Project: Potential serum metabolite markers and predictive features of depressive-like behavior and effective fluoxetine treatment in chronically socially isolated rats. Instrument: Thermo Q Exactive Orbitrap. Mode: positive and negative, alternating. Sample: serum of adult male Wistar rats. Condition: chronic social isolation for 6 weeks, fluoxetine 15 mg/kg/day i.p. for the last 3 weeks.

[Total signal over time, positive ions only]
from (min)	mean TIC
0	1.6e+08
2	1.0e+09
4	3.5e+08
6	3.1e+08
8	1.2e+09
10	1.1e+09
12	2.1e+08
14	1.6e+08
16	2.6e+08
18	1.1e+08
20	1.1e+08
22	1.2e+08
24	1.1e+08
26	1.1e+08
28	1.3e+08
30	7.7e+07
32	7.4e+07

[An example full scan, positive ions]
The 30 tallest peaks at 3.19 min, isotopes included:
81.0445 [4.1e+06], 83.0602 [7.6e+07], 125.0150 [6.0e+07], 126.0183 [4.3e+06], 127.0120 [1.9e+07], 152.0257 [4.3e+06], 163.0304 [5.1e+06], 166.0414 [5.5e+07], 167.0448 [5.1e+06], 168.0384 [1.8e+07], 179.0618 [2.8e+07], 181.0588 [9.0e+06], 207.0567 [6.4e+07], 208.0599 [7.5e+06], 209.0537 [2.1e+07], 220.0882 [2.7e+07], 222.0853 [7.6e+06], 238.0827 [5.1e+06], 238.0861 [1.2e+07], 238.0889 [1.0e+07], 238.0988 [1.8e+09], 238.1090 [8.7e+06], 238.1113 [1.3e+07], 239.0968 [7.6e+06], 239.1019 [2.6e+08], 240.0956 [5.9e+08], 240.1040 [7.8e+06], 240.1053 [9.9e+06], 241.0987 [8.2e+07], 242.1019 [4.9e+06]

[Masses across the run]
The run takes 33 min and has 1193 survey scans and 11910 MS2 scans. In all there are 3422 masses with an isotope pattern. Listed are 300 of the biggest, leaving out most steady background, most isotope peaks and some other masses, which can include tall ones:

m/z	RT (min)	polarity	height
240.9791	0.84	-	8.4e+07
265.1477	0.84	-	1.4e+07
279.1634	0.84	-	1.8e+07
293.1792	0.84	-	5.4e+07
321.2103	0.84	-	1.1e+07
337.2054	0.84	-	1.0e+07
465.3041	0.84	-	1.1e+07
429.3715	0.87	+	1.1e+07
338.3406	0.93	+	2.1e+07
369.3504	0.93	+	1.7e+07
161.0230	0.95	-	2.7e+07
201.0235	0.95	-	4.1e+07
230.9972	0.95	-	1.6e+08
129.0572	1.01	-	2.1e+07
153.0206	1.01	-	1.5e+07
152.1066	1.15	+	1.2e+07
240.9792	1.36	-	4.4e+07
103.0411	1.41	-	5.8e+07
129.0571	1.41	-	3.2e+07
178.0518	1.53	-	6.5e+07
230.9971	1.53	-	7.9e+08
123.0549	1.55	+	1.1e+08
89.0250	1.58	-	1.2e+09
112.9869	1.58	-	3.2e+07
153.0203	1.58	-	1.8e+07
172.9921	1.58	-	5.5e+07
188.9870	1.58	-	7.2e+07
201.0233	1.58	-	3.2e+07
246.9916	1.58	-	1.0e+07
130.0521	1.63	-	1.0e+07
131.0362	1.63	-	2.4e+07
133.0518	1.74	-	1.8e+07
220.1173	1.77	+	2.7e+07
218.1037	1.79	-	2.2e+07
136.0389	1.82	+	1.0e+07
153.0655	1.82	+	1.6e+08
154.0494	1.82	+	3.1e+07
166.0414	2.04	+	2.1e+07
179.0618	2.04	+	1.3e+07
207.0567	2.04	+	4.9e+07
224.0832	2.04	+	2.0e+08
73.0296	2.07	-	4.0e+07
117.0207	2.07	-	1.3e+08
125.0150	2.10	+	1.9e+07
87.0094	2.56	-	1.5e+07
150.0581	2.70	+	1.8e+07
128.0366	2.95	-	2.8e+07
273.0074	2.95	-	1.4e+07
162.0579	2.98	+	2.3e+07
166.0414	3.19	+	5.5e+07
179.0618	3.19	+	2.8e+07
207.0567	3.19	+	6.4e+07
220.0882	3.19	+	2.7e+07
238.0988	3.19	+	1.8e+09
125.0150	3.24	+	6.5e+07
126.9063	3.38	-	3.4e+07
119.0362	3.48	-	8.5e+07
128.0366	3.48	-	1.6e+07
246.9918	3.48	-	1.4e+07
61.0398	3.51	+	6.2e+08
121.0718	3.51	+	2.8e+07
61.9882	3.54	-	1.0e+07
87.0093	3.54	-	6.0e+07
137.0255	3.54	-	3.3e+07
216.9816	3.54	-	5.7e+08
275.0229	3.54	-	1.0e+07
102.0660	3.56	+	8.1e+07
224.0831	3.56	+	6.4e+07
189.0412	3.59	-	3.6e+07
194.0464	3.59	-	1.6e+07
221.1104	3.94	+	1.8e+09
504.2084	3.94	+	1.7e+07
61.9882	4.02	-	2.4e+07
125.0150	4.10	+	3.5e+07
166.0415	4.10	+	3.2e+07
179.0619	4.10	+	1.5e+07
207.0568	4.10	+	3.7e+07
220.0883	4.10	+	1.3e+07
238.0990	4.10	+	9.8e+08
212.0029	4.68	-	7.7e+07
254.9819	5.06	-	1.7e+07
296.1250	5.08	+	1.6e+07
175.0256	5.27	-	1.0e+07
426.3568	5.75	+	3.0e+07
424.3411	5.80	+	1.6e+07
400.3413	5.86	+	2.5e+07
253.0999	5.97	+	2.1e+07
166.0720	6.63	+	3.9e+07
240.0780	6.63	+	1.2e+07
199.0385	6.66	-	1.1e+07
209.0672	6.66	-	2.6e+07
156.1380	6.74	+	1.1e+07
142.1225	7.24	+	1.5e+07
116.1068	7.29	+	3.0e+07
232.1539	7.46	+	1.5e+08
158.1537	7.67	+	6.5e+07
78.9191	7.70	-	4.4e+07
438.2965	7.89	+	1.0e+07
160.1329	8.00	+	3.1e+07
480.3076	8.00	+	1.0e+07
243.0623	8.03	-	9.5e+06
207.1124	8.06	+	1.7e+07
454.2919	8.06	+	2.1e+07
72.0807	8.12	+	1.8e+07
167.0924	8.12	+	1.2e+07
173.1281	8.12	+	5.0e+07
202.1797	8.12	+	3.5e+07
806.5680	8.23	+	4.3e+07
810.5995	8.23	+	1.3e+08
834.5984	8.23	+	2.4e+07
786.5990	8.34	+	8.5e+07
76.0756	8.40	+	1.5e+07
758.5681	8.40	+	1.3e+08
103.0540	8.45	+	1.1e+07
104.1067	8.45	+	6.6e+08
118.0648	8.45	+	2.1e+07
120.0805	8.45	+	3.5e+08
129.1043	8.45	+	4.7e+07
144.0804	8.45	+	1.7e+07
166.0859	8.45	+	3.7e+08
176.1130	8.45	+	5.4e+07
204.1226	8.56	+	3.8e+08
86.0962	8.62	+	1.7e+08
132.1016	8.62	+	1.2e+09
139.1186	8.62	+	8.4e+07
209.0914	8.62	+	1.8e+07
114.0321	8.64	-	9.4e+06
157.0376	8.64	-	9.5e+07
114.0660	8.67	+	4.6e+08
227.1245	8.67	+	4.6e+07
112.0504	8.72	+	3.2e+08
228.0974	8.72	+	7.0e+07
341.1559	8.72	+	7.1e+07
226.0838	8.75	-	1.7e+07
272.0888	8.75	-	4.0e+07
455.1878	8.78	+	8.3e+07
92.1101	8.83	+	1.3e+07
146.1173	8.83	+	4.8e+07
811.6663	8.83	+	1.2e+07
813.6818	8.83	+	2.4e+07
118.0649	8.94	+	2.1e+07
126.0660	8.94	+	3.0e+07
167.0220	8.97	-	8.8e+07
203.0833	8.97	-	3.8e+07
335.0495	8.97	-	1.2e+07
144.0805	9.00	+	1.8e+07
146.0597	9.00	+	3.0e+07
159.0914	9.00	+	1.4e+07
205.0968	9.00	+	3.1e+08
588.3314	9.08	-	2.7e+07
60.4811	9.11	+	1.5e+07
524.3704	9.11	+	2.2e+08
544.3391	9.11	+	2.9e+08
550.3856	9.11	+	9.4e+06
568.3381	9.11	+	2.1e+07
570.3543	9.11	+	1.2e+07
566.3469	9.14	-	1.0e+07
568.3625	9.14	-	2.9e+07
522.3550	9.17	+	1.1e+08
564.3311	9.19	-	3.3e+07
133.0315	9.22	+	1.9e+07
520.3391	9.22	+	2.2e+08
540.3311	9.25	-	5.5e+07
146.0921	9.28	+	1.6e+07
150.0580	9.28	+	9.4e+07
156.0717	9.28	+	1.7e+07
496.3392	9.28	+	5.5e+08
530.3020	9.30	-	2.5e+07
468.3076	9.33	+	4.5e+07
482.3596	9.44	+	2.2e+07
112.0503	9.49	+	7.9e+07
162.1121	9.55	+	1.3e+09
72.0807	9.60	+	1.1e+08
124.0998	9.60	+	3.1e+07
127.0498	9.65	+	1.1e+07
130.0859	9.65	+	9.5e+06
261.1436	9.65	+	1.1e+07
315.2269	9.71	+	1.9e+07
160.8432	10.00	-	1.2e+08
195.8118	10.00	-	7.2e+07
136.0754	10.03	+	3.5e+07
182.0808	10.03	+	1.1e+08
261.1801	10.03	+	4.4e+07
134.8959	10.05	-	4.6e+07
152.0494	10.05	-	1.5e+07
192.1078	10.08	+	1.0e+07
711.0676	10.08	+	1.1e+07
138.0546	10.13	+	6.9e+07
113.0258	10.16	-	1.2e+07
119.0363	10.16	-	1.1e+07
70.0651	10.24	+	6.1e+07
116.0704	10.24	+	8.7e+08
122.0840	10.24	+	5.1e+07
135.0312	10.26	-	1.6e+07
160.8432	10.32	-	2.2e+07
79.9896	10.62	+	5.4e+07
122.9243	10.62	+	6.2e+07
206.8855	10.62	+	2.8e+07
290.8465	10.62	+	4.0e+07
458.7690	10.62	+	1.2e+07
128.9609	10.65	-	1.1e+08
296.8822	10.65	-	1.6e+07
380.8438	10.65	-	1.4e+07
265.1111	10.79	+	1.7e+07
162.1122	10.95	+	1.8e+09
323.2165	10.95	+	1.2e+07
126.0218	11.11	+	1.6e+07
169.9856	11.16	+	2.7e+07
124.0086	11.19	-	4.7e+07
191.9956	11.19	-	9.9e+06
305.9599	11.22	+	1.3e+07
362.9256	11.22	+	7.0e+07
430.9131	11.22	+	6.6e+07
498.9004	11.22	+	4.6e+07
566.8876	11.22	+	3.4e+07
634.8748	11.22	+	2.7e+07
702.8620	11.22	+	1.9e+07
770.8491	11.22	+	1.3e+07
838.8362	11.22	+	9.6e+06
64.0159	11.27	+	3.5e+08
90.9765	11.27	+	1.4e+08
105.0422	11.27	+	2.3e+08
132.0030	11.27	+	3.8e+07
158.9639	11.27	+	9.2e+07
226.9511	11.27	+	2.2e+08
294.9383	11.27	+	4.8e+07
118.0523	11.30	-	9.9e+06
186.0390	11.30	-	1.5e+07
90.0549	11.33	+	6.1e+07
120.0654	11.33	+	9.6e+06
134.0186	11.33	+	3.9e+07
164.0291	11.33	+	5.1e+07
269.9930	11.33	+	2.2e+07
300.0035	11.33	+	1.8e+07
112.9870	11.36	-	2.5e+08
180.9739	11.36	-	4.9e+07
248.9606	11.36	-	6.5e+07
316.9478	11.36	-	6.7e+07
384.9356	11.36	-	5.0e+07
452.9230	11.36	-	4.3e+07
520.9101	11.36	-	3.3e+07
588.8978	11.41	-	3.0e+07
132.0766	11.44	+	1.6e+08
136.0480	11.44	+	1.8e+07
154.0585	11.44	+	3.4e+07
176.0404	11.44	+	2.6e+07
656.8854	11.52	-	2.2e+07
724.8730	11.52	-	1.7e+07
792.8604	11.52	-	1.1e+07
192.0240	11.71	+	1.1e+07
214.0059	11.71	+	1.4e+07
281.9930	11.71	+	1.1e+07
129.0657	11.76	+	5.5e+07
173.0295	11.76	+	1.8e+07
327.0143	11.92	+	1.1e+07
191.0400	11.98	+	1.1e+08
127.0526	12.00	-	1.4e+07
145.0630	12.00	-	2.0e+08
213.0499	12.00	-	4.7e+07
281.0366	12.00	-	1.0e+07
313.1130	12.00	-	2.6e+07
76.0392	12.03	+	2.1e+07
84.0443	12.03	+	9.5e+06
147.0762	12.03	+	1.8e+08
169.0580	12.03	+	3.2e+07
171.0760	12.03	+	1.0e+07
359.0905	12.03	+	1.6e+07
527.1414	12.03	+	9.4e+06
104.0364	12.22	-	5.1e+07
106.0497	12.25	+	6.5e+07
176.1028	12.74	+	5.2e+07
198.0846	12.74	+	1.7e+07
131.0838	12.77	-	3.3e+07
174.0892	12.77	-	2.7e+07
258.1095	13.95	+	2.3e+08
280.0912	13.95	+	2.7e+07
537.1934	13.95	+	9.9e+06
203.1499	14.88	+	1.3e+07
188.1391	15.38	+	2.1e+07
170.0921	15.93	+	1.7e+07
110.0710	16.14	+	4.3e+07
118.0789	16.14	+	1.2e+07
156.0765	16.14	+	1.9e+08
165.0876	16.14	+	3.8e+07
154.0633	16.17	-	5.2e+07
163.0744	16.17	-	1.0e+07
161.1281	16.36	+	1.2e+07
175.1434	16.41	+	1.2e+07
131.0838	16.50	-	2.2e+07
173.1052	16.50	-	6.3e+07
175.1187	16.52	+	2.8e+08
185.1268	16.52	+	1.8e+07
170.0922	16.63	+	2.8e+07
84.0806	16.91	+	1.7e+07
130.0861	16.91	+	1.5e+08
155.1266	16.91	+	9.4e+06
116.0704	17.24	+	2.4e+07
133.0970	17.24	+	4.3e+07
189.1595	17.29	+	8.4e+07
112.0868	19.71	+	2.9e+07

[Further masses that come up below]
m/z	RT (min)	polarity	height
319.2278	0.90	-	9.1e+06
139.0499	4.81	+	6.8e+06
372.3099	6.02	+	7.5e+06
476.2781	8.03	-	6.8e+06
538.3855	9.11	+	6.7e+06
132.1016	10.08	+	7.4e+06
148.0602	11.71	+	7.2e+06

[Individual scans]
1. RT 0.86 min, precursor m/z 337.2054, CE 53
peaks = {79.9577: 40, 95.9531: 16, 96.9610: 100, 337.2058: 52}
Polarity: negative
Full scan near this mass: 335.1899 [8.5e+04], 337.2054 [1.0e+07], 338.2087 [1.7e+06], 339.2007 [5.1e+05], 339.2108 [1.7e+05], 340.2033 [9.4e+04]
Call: Tentatively 2-tetradecoxyethyl hydrogen sulfate, CCCCCCCCCCCCCCOCCOS(=O)(=O)O or a related isomer (C16H34O5S, [M-H]-). Class: Organic sulfuric acids and derivatives.
Fragment ions:
96.9610 HO4S-
337.2058 C16H33O5S- (precursor)

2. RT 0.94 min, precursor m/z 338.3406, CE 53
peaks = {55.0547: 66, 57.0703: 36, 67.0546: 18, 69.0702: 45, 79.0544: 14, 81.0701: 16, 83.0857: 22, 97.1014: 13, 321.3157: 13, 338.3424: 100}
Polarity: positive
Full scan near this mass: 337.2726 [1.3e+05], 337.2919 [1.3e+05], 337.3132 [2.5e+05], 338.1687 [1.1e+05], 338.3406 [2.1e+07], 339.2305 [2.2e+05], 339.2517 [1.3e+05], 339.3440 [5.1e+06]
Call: C22H43NO, [M+H]+: FA 22:1 amide or an isomer (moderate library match). Compound class: fatty acid amide.
Fragment ions:
55.0547 C4H7+
57.0703 C4H9+
67.0546 C5H7+
69.0702 C5H9+
79.0544 C6H7+
81.0701 C6H9+
83.0857 C6H11+
97.1014 C7H13+
321.3157 C22H41O+ loss of NH3
338.3424 C22H44NO+ (precursor)

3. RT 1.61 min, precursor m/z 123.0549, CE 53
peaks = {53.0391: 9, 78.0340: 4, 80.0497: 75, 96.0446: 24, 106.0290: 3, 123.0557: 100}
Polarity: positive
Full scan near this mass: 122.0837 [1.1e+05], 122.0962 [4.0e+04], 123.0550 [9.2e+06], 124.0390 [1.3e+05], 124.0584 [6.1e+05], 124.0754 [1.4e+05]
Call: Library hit: Nicotinamide; C6H6N2O; [M+H]+; NC(=O)c1cccnc1. Compound class: Pyridines and derivatives.
Fragment ions:
53.0391 C4H5+ loss of C2H2N2O
78.0340 C5H4N+ loss of CH3NO
80.0497 C5H6N+ loss of HNCO
96.0446 C5H6NO+ loss of HCN
106.0290 C6H4NO+ loss of NH3
123.0557 C6H7N2O+ (precursor)

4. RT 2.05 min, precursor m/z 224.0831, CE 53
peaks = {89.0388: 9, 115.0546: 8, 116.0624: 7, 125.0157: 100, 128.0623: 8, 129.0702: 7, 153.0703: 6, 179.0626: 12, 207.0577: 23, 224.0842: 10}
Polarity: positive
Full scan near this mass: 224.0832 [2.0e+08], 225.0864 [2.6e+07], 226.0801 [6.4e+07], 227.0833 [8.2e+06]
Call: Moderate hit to Norketamine, NC1(c2ccccc2Cl)CCCCC1=O; C12H14ClNO as [M+H]+. The formula is firmer than the structure. Belongs to Benzene and substituted derivatives.
Fragment ions:
115.0546 C9H7+ loss of C3H8ClNO
125.0157 C7H6Cl+ loss of C5H9NO
129.0702 C10H9+ loss of C2H6ClNO
179.0626 C11H12Cl+ loss of CH3NO
207.0577 C12H12ClO+ loss of NH3
224.0842 C12H15ClNO+ (precursor)

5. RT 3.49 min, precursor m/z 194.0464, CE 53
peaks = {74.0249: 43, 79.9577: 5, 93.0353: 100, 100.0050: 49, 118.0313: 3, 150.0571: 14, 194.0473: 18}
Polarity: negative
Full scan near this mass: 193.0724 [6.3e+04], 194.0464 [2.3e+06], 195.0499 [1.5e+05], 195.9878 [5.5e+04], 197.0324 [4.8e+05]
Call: [M-H]- of 4-Hydroxyhippuric acid (C9H9NO4); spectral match. c1(O)ccc(C(=O)NCC(=O)O)cc1. Compound class: Benzenoids > Benzene and substituted derivatives.
Fragment ions:
74.0249 C2H4NO2- glycinate
93.0353 C6H5O- (*c1ccc(O)cc1)
100.0050 C3H2NO3- loss of C6H6O
150.0571 C8H8NO2- loss of CO2
194.0473 C9H8NO4- (precursor)

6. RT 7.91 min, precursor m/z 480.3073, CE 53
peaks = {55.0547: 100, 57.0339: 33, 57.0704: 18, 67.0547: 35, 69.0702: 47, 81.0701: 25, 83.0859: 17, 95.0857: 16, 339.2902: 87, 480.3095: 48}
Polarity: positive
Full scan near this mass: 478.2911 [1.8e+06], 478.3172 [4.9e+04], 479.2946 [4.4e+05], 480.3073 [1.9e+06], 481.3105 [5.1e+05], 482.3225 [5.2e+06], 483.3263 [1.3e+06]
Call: Level 3: LPE 18:1 | C23H46NO7P | [M+H]+.
Fragment ions:
55.0547 C4H7+
57.0339 C3H5O+
57.0704 C4H9+
67.0547 C5H7+
69.0702 C5H9+
81.0701 C6H9+
83.0859 C6H11+
95.0857 C7H11+
339.2902 C21H39O3+ loss of C2H8NO4P
480.3095 C23H47NO7P+ (precursor)

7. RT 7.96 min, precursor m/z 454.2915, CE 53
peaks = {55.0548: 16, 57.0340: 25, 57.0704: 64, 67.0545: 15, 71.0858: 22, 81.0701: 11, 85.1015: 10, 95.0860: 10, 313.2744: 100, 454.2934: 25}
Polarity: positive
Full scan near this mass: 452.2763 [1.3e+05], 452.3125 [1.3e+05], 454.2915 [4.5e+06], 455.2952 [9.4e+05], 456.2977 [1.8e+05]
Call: Level 3: LPE 16:0 | C21H44NO7P | [M+H]+.
Fragment ions:
55.0548 C4H7+
57.0340 C3H5O+
57.0704 C4H9+
67.0545 C5H7+
71.0858 C5H11+
81.0701 C6H9+
85.1015 C6H13+
95.0860 C7H11+
313.2744 C19H37O3+ loss of C2H8NO4P
454.2934 C21H45NO7P+ (precursor)

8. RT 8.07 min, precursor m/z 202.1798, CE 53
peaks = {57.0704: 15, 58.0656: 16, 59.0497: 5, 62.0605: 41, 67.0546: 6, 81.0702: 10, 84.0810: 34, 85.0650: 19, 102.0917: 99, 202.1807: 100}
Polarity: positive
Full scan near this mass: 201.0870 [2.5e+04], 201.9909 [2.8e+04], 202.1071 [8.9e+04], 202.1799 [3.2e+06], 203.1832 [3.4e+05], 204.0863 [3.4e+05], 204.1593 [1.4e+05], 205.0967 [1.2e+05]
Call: Level 2: 4-Hydroxy-1-(2-hydroxyethyl)-2,2,6,6-tetramethylpiperidine | C11H23NO2 | [M+H]+ | CC1(C)CC(O)CC(C)(C)N1CCO.
Fragment ions:
57.0704 C4H9+ loss of C7H15NO2
58.0656 C3H8N+ loss of C8H16O2
59.0497 C3H7O+ loss of C8H17NO
62.0605 C2H8NO+ loss of C9H16O
67.0546 C5H7+
81.0702 C6H9+
84.0810 C5H10N+ tetrahydropyridinium (piperidine type)
85.0650 C5H9O+ loss of C6H15NO
102.0917 C5H12NO+ loss of C6H12O
202.1807 C11H24NO2+ (precursor)

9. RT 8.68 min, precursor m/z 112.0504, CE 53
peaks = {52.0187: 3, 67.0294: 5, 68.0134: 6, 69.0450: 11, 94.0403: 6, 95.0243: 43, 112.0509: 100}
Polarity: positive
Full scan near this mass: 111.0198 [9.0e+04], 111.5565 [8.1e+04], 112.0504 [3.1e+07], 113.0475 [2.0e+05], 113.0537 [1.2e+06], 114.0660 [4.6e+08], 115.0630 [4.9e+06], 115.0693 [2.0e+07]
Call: Level 2: Cytosine | C4H5N3O | [M+H]+ | Nc1ccnc(=O)[nH]1. Compound class: Diazines.
Fragment ions:
52.0187 C3H2N+ loss of CH4N2O
67.0294 C3H3N2+ loss of CH3NO
68.0134 C3H2NO+ loss of CH4N2
69.0450 C3H5N2+ loss of HNCO
94.0403 C4H4N3+ loss of H2O
95.0243 C4H3N2O+ loss of NH3
112.0509 C4H6N3O+ (precursor)

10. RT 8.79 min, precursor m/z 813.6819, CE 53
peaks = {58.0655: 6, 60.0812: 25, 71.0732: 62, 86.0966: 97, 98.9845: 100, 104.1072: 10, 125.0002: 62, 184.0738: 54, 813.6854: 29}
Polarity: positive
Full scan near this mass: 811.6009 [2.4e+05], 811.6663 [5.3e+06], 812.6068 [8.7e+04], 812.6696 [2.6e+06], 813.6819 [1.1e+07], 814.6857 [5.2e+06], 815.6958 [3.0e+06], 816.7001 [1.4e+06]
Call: Lipid: SM 42:2;O2 (C47H93N2O6P, [M+H]+). Only the total of carbons and double bonds is known.
Fragment ions:
58.0655 C3H8N+
60.0812 C3H10N+
86.0966 C5H12N+
98.9845 H4O4P+
104.1072 C5H14NO+
125.0002 C2H6O4P+
184.0738 C5H15NO4P+
813.6854 C47H94N2O6P+ (precursor)

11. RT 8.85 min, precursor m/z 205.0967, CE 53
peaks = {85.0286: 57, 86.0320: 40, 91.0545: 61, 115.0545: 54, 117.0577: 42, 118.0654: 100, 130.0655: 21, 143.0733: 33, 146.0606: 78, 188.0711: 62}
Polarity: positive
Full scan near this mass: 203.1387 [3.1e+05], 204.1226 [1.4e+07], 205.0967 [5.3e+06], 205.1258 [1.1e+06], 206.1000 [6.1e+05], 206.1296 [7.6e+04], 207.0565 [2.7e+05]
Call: Tentative: Tryptophan (C11H12N2O2, [M+H]+), OC(=O)C(N)Cc1c[nH]c2ccccc12, or a close isomer. (Indoles and derivatives).
Fragment ions:
91.0545 C7H7+ loss of C4H6N2O2
115.0545 C9H7+ loss of C2H6N2O2
117.0577 C8H7N+•
118.0654 C8H8N+ loss of C3H5NO2
130.0655 C9H8N+ loss of C2H5NO2
143.0733 C10H9N+•
146.0606 C9H8NO+ loss of C2H5NO
188.0711 C11H10NO2+ loss of NH3

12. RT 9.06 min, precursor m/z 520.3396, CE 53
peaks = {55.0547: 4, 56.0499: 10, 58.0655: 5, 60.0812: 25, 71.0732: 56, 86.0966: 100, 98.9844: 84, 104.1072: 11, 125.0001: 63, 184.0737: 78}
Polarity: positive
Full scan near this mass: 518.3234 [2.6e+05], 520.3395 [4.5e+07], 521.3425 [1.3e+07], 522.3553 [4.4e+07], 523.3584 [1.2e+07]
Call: LPC 18:2, C26H50NO7P, [M+H]+; lysophosphatidylcholine by its class-specific fragments.
Fragment ions:
55.0547 C4H7+
56.0499 C3H6N+
58.0655 C3H8N+
60.0812 C3H10N+
86.0966 C5H12N+
98.9844 H4O4P+
104.1072 C5H14NO+
125.0001 C2H6O4P+
184.0737 C5H15NO4P+

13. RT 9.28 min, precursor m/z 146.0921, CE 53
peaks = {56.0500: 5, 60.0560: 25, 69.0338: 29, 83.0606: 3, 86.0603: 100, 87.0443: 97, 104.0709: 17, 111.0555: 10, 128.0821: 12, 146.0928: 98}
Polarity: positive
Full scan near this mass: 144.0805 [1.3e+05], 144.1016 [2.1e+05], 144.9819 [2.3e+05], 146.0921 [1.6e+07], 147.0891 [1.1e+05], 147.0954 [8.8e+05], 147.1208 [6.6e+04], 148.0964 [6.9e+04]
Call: Putatively 4-guanidinobutanoic acid (C5H11N3O2, [M+H]+): N=C(N)NCCCC(=O)O. Belongs to Organic acids and derivatives / Carboxylic acids and derivatives.
Fragment ions:
56.0500 C3H6N+ loss of C2H6N2O2
69.0338 C4H5O+ loss of CH7N3O
83.0606 C4H7N2+ loss of CH5NO2
86.0603 C4H8NO+ loss of CH4N2O
87.0443 C4H7O2+ (*CCCC(=O)O)
104.0709 C4H10NO2+ loss of CH2N2
111.0555 C5H7N2O+ loss of H2O + NH3
128.0821 C5H10N3O+ loss of H2O
146.0928 C5H12N3O2+ (precursor)

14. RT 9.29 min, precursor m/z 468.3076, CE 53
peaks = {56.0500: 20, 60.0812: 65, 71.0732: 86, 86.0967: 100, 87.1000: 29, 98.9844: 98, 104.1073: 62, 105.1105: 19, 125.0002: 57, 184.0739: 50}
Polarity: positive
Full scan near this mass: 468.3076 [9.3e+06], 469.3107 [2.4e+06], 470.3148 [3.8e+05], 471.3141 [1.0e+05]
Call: Lipid: LPC 14:0 (C22H46NO7P, [M+H]+).
Fragment ions:
56.0500 C3H6N+
60.0812 C3H10N+
86.0967 C5H12N+
98.9844 H4O4P+
104.1073 C5H14NO+
125.0002 C2H6O4P+
184.0739 C5H15NO4P+

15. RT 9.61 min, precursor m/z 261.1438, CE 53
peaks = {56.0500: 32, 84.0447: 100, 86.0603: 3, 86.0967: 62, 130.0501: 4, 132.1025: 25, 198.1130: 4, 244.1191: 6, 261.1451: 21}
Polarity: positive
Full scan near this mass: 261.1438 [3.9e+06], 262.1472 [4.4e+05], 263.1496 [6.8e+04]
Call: C11H20N2O5, [M+H]+: gamma-Glutamylleucine or an isomer (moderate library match). CC(C)CC(NC(=O)CCC(N)C(=O)O)C(=O)O. (Organic acids and derivatives > Carboxylic acids and derivatives).
Fragment ions:
56.0500 C3H6N+
84.0447 C4H6NO+ loss of C7H15NO4
86.0603 C4H8NO+ loss of C7H13NO4
86.0967 C5H12N+ loss of C6H9NO5
130.0501 C5H8NO3+ loss of C6H13NO2
132.1025 C6H14NO2+ loss of C5H7NO3
198.1130 C10H16NO3+ loss of CH5NO2
244.1191 C11H18NO5+ loss of NH3
261.1451 C11H21N2O5+ (precursor)

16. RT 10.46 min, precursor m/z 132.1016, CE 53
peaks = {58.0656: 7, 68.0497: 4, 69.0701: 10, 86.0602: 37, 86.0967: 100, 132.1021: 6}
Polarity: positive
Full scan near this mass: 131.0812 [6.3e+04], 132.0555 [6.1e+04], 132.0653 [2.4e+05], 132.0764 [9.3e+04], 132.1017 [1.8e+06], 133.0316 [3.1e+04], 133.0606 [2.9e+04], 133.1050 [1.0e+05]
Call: Tentatively Leucine, CC(C)CC(N)C(=O)O or a related isomer (C6H13NO2, [M+H]+). Class: Carboxylic acids and derivatives.
Ranked candidates for C6H13NO2 [M+H]+:
Leucine, CC(C)CC(N)C(=O)O (26%)
Isoleucine, CCC(C)C(N)C(=O)O (9%)
not listed (65%)
Fragment ions:
58.0656 C3H8N+ loss of C3H6O2
69.0701 C5H9+ loss of CH5NO2
86.0602 C4H8NO+ loss of C2H6O
86.0967 C5H12N+ loss of CH2O2
132.1021 C6H14NO2+ (precursor)

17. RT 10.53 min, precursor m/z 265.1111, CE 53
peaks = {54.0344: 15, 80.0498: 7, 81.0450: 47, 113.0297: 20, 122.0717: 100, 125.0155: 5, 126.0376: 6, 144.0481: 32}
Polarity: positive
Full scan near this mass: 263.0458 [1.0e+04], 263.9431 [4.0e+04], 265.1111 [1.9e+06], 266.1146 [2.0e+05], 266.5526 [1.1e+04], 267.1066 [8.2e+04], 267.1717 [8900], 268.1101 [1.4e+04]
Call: C12H17N4OS, seen as [M]+. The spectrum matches Thiamine, Cc1ncc(C[n+]2csc(CCO)c2C)c(=N)[nH]1 (MSI level 2). Compound class: Diazines.
Fragment ions:
54.0344 C3H4N+
80.0498 C5H6N+ loss of C7H11N3OS
81.0450 C4H5N2+ loss of C8H12N2OS
122.0717 C6H8N3+ (*Cc1cnc(C)[nH]c1=N)
126.0376 C6H8NS+ loss of C6H9N3O
144.0481 C6H10NOS+ loss of C6H7N3

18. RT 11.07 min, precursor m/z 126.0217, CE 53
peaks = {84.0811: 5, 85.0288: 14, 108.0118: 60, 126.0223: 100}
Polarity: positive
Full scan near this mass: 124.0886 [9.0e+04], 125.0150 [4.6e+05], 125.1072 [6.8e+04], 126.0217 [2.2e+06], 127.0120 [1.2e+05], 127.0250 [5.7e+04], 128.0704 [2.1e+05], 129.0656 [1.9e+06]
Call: Taurine, NCCS(=O)(=O)O; C2H7NO3S, [M+H]+. No standard was run. Class: Organic sulfonic acids and derivatives.
Ranked candidates for C2H7NO3S [M+H]+:
Taurine, NCCS(=O)(=O)O (93%)
not listed (7%)
Fragment ions:
108.0118 C2H6NO2S+ loss of H2O
126.0223 C2H8NO3S+ (precursor)

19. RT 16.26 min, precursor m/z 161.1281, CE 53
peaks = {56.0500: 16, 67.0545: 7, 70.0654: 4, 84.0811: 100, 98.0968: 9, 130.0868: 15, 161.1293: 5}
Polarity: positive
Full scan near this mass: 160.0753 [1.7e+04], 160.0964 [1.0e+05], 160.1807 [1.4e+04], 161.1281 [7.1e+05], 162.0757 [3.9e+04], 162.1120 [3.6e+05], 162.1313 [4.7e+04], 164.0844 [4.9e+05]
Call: Putatively N-Methyllysine (C7H16N2O2, [M+H]+): O=C(O)C(N)CCCCNC. Belongs to Organic acids and derivatives / Carboxylic acids and derivatives.
Fragment ions:
56.0500 C3H6N+ loss of C4H11NO2
67.0545 C5H7+
70.0654 C4H8N+ loss of C3H9NO2
84.0811 C5H10N+ loss of C2H7NO2
98.0968 C6H12N+ loss of CH5NO2
130.0868 C6H12NO2+ loss of CH5N
161.1293 C7H17N2O2+ (precursor)

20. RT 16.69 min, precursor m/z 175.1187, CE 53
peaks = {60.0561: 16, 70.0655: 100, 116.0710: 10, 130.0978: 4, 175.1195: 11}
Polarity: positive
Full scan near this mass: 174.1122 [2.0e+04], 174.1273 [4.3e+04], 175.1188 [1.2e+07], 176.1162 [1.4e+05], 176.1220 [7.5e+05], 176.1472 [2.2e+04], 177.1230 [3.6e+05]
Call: [M+H]+, C6H14N4O2, N=C(N)NCCCC(N)C(=O)O, Arginine [level 2]. (Carboxylic acids and derivatives).
Fragment ions:
70.0655 C4H8N+ loss of C2H7N3O2
116.0710 C5H10NO2+ (*CCCC(N)C(=O)O)
130.0978 C5H12N3O+ loss of CH3NO
175.1195 C6H15N4O2+ (precursor)

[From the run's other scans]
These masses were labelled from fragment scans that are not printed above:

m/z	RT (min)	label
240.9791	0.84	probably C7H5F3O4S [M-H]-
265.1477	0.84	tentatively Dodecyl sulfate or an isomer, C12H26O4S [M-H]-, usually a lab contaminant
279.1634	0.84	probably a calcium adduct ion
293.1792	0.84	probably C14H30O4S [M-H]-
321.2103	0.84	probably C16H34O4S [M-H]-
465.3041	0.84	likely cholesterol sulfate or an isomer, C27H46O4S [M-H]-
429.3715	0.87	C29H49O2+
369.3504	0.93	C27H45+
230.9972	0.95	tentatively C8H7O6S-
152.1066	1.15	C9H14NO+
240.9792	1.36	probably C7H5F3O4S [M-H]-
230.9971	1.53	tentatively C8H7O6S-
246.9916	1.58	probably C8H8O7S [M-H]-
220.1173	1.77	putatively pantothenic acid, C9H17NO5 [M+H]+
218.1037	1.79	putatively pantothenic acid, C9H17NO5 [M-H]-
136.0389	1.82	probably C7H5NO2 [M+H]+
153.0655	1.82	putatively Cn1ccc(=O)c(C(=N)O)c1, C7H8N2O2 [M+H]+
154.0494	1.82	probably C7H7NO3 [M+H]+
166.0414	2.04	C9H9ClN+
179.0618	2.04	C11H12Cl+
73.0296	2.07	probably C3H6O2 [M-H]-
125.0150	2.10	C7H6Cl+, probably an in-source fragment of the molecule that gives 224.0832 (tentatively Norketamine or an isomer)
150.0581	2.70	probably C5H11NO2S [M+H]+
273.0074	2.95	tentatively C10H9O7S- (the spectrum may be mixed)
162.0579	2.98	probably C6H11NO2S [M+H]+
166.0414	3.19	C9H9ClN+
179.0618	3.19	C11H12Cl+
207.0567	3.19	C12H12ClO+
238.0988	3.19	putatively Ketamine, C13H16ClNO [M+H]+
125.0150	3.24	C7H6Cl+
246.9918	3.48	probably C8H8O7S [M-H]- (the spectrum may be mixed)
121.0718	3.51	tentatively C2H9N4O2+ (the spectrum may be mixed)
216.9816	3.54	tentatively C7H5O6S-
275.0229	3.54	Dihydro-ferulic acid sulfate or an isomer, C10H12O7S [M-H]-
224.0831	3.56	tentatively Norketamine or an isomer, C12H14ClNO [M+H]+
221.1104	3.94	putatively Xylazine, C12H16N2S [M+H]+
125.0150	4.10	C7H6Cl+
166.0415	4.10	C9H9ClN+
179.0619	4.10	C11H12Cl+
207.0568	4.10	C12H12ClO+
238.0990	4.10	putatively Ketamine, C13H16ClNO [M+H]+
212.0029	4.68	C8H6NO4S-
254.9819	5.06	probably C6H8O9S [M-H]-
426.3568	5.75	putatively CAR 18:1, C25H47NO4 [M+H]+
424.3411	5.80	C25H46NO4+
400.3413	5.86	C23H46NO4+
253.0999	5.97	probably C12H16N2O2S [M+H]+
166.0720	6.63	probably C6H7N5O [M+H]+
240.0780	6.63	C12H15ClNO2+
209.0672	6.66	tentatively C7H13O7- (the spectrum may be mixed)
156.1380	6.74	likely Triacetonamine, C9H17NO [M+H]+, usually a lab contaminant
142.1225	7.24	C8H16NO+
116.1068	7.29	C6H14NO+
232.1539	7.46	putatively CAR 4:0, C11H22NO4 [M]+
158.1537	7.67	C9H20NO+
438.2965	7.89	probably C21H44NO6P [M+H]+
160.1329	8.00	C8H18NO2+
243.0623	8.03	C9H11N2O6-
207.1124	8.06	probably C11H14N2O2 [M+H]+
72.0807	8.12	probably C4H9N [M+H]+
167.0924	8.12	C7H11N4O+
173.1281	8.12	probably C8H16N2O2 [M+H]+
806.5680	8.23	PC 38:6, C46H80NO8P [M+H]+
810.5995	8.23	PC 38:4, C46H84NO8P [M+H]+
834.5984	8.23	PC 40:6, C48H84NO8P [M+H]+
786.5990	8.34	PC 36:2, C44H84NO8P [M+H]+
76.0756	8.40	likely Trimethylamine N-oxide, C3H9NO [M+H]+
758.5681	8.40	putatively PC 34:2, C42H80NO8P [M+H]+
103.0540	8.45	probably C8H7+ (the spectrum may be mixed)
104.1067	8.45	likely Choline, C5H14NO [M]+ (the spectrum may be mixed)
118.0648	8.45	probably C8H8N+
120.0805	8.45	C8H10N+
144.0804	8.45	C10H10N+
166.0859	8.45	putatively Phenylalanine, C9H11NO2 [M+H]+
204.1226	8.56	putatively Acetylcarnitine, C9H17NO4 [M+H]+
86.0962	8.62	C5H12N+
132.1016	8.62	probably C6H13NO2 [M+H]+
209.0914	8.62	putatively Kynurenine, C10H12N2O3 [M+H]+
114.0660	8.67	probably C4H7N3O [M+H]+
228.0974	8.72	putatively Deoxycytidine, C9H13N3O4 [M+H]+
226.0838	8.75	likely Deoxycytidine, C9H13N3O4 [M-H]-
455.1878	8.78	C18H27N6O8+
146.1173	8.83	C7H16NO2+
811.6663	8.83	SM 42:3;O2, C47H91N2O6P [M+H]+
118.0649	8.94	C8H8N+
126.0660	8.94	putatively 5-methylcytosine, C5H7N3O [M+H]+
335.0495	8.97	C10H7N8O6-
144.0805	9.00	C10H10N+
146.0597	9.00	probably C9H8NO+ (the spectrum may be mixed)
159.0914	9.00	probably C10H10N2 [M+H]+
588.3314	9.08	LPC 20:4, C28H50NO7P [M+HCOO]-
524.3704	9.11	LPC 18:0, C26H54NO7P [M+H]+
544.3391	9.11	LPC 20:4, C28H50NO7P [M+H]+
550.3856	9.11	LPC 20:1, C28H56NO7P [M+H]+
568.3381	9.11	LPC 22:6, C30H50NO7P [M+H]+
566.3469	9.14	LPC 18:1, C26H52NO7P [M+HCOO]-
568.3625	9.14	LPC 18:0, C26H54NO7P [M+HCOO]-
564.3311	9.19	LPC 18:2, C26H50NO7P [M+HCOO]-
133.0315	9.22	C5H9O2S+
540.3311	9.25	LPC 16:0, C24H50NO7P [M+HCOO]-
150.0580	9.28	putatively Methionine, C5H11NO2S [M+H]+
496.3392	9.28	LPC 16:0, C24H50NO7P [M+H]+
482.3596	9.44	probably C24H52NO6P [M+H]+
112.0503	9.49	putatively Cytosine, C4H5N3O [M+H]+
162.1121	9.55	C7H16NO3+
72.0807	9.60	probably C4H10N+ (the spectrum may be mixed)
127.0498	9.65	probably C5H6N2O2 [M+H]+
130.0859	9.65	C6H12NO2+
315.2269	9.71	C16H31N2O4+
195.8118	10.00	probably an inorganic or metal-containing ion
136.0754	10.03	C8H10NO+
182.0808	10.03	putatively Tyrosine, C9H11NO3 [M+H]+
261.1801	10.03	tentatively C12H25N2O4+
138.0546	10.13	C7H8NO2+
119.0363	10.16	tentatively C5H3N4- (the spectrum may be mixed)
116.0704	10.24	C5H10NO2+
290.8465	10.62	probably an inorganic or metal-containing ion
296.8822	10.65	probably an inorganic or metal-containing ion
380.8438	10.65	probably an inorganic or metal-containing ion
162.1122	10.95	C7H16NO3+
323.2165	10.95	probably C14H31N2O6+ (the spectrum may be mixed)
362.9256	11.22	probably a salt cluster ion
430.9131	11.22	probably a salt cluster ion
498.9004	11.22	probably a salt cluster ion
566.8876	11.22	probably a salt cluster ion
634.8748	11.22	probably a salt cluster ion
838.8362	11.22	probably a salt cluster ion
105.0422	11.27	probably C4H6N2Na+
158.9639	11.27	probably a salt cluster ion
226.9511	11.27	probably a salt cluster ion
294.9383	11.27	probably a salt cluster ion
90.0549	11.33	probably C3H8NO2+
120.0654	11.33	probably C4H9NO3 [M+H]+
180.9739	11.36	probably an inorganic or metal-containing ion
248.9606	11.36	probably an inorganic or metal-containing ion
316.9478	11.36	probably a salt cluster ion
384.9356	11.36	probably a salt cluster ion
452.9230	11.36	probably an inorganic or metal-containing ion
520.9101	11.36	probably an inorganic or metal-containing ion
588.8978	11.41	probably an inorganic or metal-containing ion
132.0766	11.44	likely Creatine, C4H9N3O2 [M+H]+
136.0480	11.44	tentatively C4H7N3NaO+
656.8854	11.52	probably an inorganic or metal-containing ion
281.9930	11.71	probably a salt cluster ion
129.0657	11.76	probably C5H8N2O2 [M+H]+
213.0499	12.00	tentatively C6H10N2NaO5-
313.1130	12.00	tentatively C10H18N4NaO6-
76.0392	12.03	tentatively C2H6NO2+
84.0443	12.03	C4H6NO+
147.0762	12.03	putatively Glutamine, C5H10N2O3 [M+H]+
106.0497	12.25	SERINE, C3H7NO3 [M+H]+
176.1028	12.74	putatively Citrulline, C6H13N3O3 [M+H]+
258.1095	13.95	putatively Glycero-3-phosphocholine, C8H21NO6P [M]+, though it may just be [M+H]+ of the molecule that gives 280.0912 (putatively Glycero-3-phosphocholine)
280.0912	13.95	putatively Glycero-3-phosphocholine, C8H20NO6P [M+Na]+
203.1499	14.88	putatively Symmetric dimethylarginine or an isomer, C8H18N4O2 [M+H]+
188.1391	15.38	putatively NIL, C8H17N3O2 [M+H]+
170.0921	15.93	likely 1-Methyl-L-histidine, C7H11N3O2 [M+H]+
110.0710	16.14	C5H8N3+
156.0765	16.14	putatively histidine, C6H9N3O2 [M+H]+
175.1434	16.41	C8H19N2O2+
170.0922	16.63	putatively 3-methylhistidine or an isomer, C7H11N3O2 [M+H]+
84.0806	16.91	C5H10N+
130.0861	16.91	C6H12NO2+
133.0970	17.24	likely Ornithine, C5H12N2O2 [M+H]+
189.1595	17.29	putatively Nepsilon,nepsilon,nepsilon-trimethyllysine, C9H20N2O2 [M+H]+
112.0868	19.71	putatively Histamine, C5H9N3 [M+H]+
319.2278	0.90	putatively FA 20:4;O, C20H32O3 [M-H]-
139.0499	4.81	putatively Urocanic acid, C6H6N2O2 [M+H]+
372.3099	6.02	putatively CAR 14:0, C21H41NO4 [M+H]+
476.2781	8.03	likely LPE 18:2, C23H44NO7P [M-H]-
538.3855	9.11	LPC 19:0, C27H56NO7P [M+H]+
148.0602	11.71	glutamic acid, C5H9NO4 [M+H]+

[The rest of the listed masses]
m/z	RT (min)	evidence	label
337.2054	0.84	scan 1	tentatively 2-tetradecoxyethyl hydrogen sulfate or an isomer, C16H34O5S [M-H]-, usually a lab contaminant
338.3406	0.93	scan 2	tentatively FA 22:1 amide or an isomer, C22H43NO [M+H]+, usually a lab contaminant
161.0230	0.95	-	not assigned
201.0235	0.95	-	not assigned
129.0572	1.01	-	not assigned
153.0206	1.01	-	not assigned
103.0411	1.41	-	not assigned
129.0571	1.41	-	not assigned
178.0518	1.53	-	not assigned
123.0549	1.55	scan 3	putatively Nicotinamide, C6H6N2O [M+H]+
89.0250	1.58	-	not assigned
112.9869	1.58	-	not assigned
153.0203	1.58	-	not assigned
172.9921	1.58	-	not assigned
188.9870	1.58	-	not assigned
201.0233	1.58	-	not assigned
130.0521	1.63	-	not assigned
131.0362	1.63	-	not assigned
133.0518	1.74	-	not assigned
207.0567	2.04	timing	probably [M+H-NH3]+ of the molecule that gives 224.0832 (tentatively Norketamine or an isomer)
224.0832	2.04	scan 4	tentatively Norketamine or an isomer, C12H14ClNO [M+H]+
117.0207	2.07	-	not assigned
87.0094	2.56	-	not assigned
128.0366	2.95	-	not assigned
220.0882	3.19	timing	probably [M+H-H2O]+ of the molecule that gives 238.0988 (putatively Ketamine)
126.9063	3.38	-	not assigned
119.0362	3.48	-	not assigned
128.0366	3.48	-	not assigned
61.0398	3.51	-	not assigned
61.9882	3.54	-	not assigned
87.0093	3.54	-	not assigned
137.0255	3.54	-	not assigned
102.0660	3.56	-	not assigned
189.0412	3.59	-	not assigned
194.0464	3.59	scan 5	putatively 4-Hydroxyhippuric acid, C9H9NO4 [M-H]-
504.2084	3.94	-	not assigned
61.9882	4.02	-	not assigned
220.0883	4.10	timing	probably [M+H-H2O]+ of the molecule that gives 238.0990 (putatively Ketamine)
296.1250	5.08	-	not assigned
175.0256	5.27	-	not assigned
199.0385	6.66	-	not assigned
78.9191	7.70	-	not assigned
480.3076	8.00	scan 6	LPE 18:1, C23H46NO7P [M+H]+
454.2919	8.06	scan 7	LPE 16:0, C21H44NO7P [M+H]+
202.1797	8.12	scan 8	putatively 4-Hydroxy-1-(2-hydroxyethyl)-2,2,6,6-tetramethylpiperidine, C11H23NO2 [M+H]+, usually a lab contaminant
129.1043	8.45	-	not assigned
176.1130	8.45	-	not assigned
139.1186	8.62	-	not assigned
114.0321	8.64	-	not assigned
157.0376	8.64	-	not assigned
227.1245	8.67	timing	probably [2M+H]+ of the molecule that gives 114.0660 (C4H7N3O)
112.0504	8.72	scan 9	putatively Cytosine, C4H5N3O [M+H]+
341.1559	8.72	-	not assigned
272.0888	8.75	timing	probably [M+HCOO]- of the molecule that gives 226.0838 (likely Deoxycytidine)
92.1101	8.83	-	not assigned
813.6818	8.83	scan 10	SM 42:2;O2, C47H93N2O6P [M+H]+
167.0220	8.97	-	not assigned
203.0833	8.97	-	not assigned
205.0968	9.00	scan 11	tentatively Tryptophan or an isomer, C11H12N2O2 [M+H]+
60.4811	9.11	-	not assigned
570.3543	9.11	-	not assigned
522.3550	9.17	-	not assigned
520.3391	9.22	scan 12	LPC 18:2, C26H50NO7P [M+H]+
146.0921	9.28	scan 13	putatively 4-guanidinobutanoic acid, C5H11N3O2 [M+H]+
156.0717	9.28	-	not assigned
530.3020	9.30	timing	probably [M+Cl]- of the molecule that gives 540.3311 (LPC 16:0)
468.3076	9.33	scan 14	LPC 14:0, C22H46NO7P [M+H]+
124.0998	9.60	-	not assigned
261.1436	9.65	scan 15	tentatively gamma-Glutamylleucine or an isomer, C11H20N2O5 [M+H]+
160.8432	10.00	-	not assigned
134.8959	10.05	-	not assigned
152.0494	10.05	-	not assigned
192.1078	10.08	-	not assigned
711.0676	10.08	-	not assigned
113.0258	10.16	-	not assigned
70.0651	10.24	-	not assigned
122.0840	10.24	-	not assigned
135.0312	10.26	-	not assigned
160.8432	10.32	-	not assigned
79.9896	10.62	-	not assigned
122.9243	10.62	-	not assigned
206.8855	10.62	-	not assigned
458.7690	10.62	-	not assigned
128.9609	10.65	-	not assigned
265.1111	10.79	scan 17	putatively Thiamine, C12H17N4OS [M]+
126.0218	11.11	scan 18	Taurine, C2H7NO3S [M+H]+
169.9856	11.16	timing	probably [M+2Na-H]+ of the molecule that gives 126.0218 (Taurine)
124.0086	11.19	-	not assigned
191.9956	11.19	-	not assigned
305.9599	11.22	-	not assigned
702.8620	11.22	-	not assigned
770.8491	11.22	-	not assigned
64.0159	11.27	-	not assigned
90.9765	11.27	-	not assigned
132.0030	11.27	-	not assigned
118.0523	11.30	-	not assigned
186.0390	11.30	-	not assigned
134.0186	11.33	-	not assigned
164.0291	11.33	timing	probably [M+2Na-H]+ of the molecule that gives 120.0654 (C4H9NO3)
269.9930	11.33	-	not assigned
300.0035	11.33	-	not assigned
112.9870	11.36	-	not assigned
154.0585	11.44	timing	probably [M+Na]+ of the molecule that gives 132.0766 (likely Creatine)
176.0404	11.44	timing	probably [M+2Na-H]+ of the molecule that gives 132.0766 (likely Creatine)
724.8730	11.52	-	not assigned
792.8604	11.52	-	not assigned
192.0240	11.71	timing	probably [M+2Na-H]+ of the molecule that gives 148.0602 (glutamic acid)
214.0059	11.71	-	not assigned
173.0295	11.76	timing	probably [M+2Na-H]+ of the molecule that gives 129.0657 (C5H8N2O2)
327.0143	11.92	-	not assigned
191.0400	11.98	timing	probably [M+2Na-H]+ of the molecule that gives 147.0762 (putatively Glutamine)
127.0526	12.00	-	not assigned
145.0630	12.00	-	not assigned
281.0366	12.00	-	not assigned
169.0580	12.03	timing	probably [M+Na]+ of the molecule that gives 147.0762 (putatively Glutamine)
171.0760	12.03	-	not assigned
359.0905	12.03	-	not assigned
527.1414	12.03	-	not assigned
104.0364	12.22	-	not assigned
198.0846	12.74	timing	probably [M+Na]+ of the molecule that gives 176.1028 (putatively Citrulline)
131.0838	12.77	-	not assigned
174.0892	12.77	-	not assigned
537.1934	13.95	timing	probably [2M+Na]+ of the molecule that gives 280.0912 (putatively Glycero-3-phosphocholine)
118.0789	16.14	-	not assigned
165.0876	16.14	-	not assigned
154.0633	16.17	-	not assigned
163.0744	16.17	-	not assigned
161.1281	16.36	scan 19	putatively N-Methyllysine, C7H16N2O2 [M+H]+
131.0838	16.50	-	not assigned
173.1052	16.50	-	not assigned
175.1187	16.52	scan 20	putatively Arginine, C6H14N4O2 [M+H]+
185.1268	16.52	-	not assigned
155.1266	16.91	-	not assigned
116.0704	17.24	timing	probably [M+H-NH3]+ of the molecule that gives 133.0970 (likely Ornithine)
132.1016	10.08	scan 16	tentatively Leucine or an isomer, C6H13NO2 [M+H]+

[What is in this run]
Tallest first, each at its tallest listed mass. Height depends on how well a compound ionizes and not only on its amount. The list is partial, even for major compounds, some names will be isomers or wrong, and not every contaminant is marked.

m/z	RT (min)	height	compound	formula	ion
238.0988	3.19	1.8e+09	putatively Ketamine	C13H16ClNO	[M+H]+
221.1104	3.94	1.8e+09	putatively Xylazine	C12H16N2S	[M+H]+
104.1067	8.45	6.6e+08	likely Choline (the spectrum may be mixed)	C5H14NO	[M]+
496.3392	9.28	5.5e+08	LPC 16:0	C24H50NO7P	[M+H]+
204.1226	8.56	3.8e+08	putatively Acetylcarnitine	C9H17NO4	[M+H]+
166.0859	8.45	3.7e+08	putatively Phenylalanine	C9H11NO2	[M+H]+
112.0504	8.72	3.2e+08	putatively Cytosine	C4H5N3O	[M+H]+
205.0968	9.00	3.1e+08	tentatively Tryptophan or an isomer	C11H12N2O2	[M+H]+
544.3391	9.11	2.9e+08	LPC 20:4	C28H50NO7P	[M+H]+
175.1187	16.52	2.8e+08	putatively Arginine	C6H14N4O2	[M+H]+
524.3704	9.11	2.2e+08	LPC 18:0	C26H54NO7P	[M+H]+
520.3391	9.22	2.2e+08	LPC 18:2	C26H50NO7P	[M+H]+
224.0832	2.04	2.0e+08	tentatively Norketamine or an isomer	C12H14ClNO	[M+H]+
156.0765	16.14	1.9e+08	putatively histidine	C6H9N3O2	[M+H]+
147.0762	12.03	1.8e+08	putatively Glutamine	C5H10N2O3	[M+H]+
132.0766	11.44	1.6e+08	likely Creatine	C4H9N3O2	[M+H]+
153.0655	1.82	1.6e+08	putatively Cn1ccc(=O)c(C(=N)O)c1	C7H8N2O2	[M+H]+
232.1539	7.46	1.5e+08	putatively CAR 4:0	C11H22NO4	[M]+
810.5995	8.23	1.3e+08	PC 38:4	C46H84NO8P	[M+H]+
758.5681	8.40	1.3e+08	putatively PC 34:2	C42H80NO8P	[M+H]+
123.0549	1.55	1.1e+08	putatively Nicotinamide	C6H6N2O	[M+H]+
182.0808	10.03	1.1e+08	putatively Tyrosine	C9H11NO3	[M+H]+
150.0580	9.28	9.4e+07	putatively Methionine	C5H11NO2S	[M+H]+
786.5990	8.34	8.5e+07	PC 36:2	C44H84NO8P	[M+H]+
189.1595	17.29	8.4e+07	putatively Nepsilon,nepsilon,nepsilon-trimethyllysine	C9H20N2O2	[M+H]+
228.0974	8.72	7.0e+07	putatively Deoxycytidine	C9H13N3O4	[M+H]+
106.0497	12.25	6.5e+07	SERINE	C3H7NO3	[M+H]+
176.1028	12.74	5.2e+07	putatively Citrulline	C6H13N3O3	[M+H]+
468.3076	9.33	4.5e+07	LPC 14:0	C22H46NO7P	[M+H]+
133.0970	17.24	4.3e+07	likely Ornithine	C5H12N2O2	[M+H]+
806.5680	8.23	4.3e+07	PC 38:6	C46H80NO8P	[M+H]+
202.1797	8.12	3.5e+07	putatively 4-Hydroxy-1-(2-hydroxyethyl)-2,2,6,6-tetramethylpiperidine, usually a lab contaminant	C11H23NO2	[M+H]+
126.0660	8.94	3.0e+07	putatively 5-methylcytosine	C5H7N3O	[M+H]+
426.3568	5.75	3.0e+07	putatively CAR 18:1	C25H47NO4	[M+H]+
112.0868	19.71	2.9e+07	putatively Histamine	C5H9N3	[M+H]+
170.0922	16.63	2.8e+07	putatively 3-methylhistidine or an isomer	C7H11N3O2	[M+H]+
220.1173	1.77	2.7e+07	putatively pantothenic acid	C9H17NO5	[M+H]+
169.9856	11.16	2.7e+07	Taurine	C2H7NO3S	probably [M+2Na-H]+
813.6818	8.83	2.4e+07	SM 42:2;O2	C47H93N2O6P	[M+H]+
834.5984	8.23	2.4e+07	PC 40:6	C48H84NO8P	[M+H]+
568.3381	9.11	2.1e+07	LPC 22:6	C30H50NO7P	[M+H]+
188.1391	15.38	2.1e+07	putatively NIL	C8H17N3O2	[M+H]+
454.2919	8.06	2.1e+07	LPE 16:0	C21H44NO7P	[M+H]+
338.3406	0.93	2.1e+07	tentatively FA 22:1 amide or an isomer, usually a lab contaminant	C22H43NO	[M+H]+
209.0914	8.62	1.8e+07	putatively Kynurenine	C10H12N2O3	[M+H]+
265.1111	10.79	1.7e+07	putatively Thiamine	C12H17N4OS	[M]+
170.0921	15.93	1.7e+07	likely 1-Methyl-L-histidine	C7H11N3O2	[M+H]+
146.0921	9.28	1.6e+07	putatively 4-guanidinobutanoic acid	C5H11N3O2	[M+H]+
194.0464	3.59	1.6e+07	putatively 4-Hydroxyhippuric acid	C9H9NO4	[M-H]-
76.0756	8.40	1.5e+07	likely Trimethylamine N-oxide	C3H9NO	[M+H]+
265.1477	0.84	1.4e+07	tentatively Dodecyl sulfate or an isomer, usually a lab contaminant	C12H26O4S	[M-H]-
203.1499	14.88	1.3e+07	putatively Symmetric dimethylarginine or an isomer	C8H18N4O2	[M+H]+
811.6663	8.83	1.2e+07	SM 42:3;O2	C47H91N2O6P	[M+H]+
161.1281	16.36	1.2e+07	putatively N-Methyllysine	C7H16N2O2	[M+H]+
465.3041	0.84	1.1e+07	likely cholesterol sulfate or an isomer	C27H46O4S	[M-H]-
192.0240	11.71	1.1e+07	glutamic acid	C5H9NO4	probably [M+2Na-H]+
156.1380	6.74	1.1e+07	likely Triacetonamine, usually a lab contaminant	C9H17NO	[M+H]+
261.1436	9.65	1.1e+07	tentatively gamma-Glutamylleucine or an isomer	C11H20N2O5	[M+H]+
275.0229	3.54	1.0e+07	Dihydro-ferulic acid sulfate or an isomer	C10H12O7S	[M-H]-
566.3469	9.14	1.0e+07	LPC 18:1	C26H52NO7P	[M+HCOO]-
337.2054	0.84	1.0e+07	tentatively 2-tetradecoxyethyl hydrogen sulfate or an isomer, usually a lab contaminant	C16H34O5S	[M-H]-
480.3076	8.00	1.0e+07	LPE 18:1	C23H46NO7P	[M+H]+
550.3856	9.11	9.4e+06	LPC 20:1	C28H56NO7P	[M+H]+
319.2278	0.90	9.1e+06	putatively FA 20:4;O	C20H32O3	[M-H]-
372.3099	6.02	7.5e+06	putatively CAR 14:0	C21H41NO4	[M+H]+
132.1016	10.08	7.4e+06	tentatively Leucine or an isomer	C6H13NO2	[M+H]+
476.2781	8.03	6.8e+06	likely LPE 18:2	C23H44NO7P	[M-H]-
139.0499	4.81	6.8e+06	putatively Urocanic acid	C6H6N2O2	[M+H]+
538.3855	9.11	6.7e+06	LPC 19:0	C27H56NO7P	[M+H]+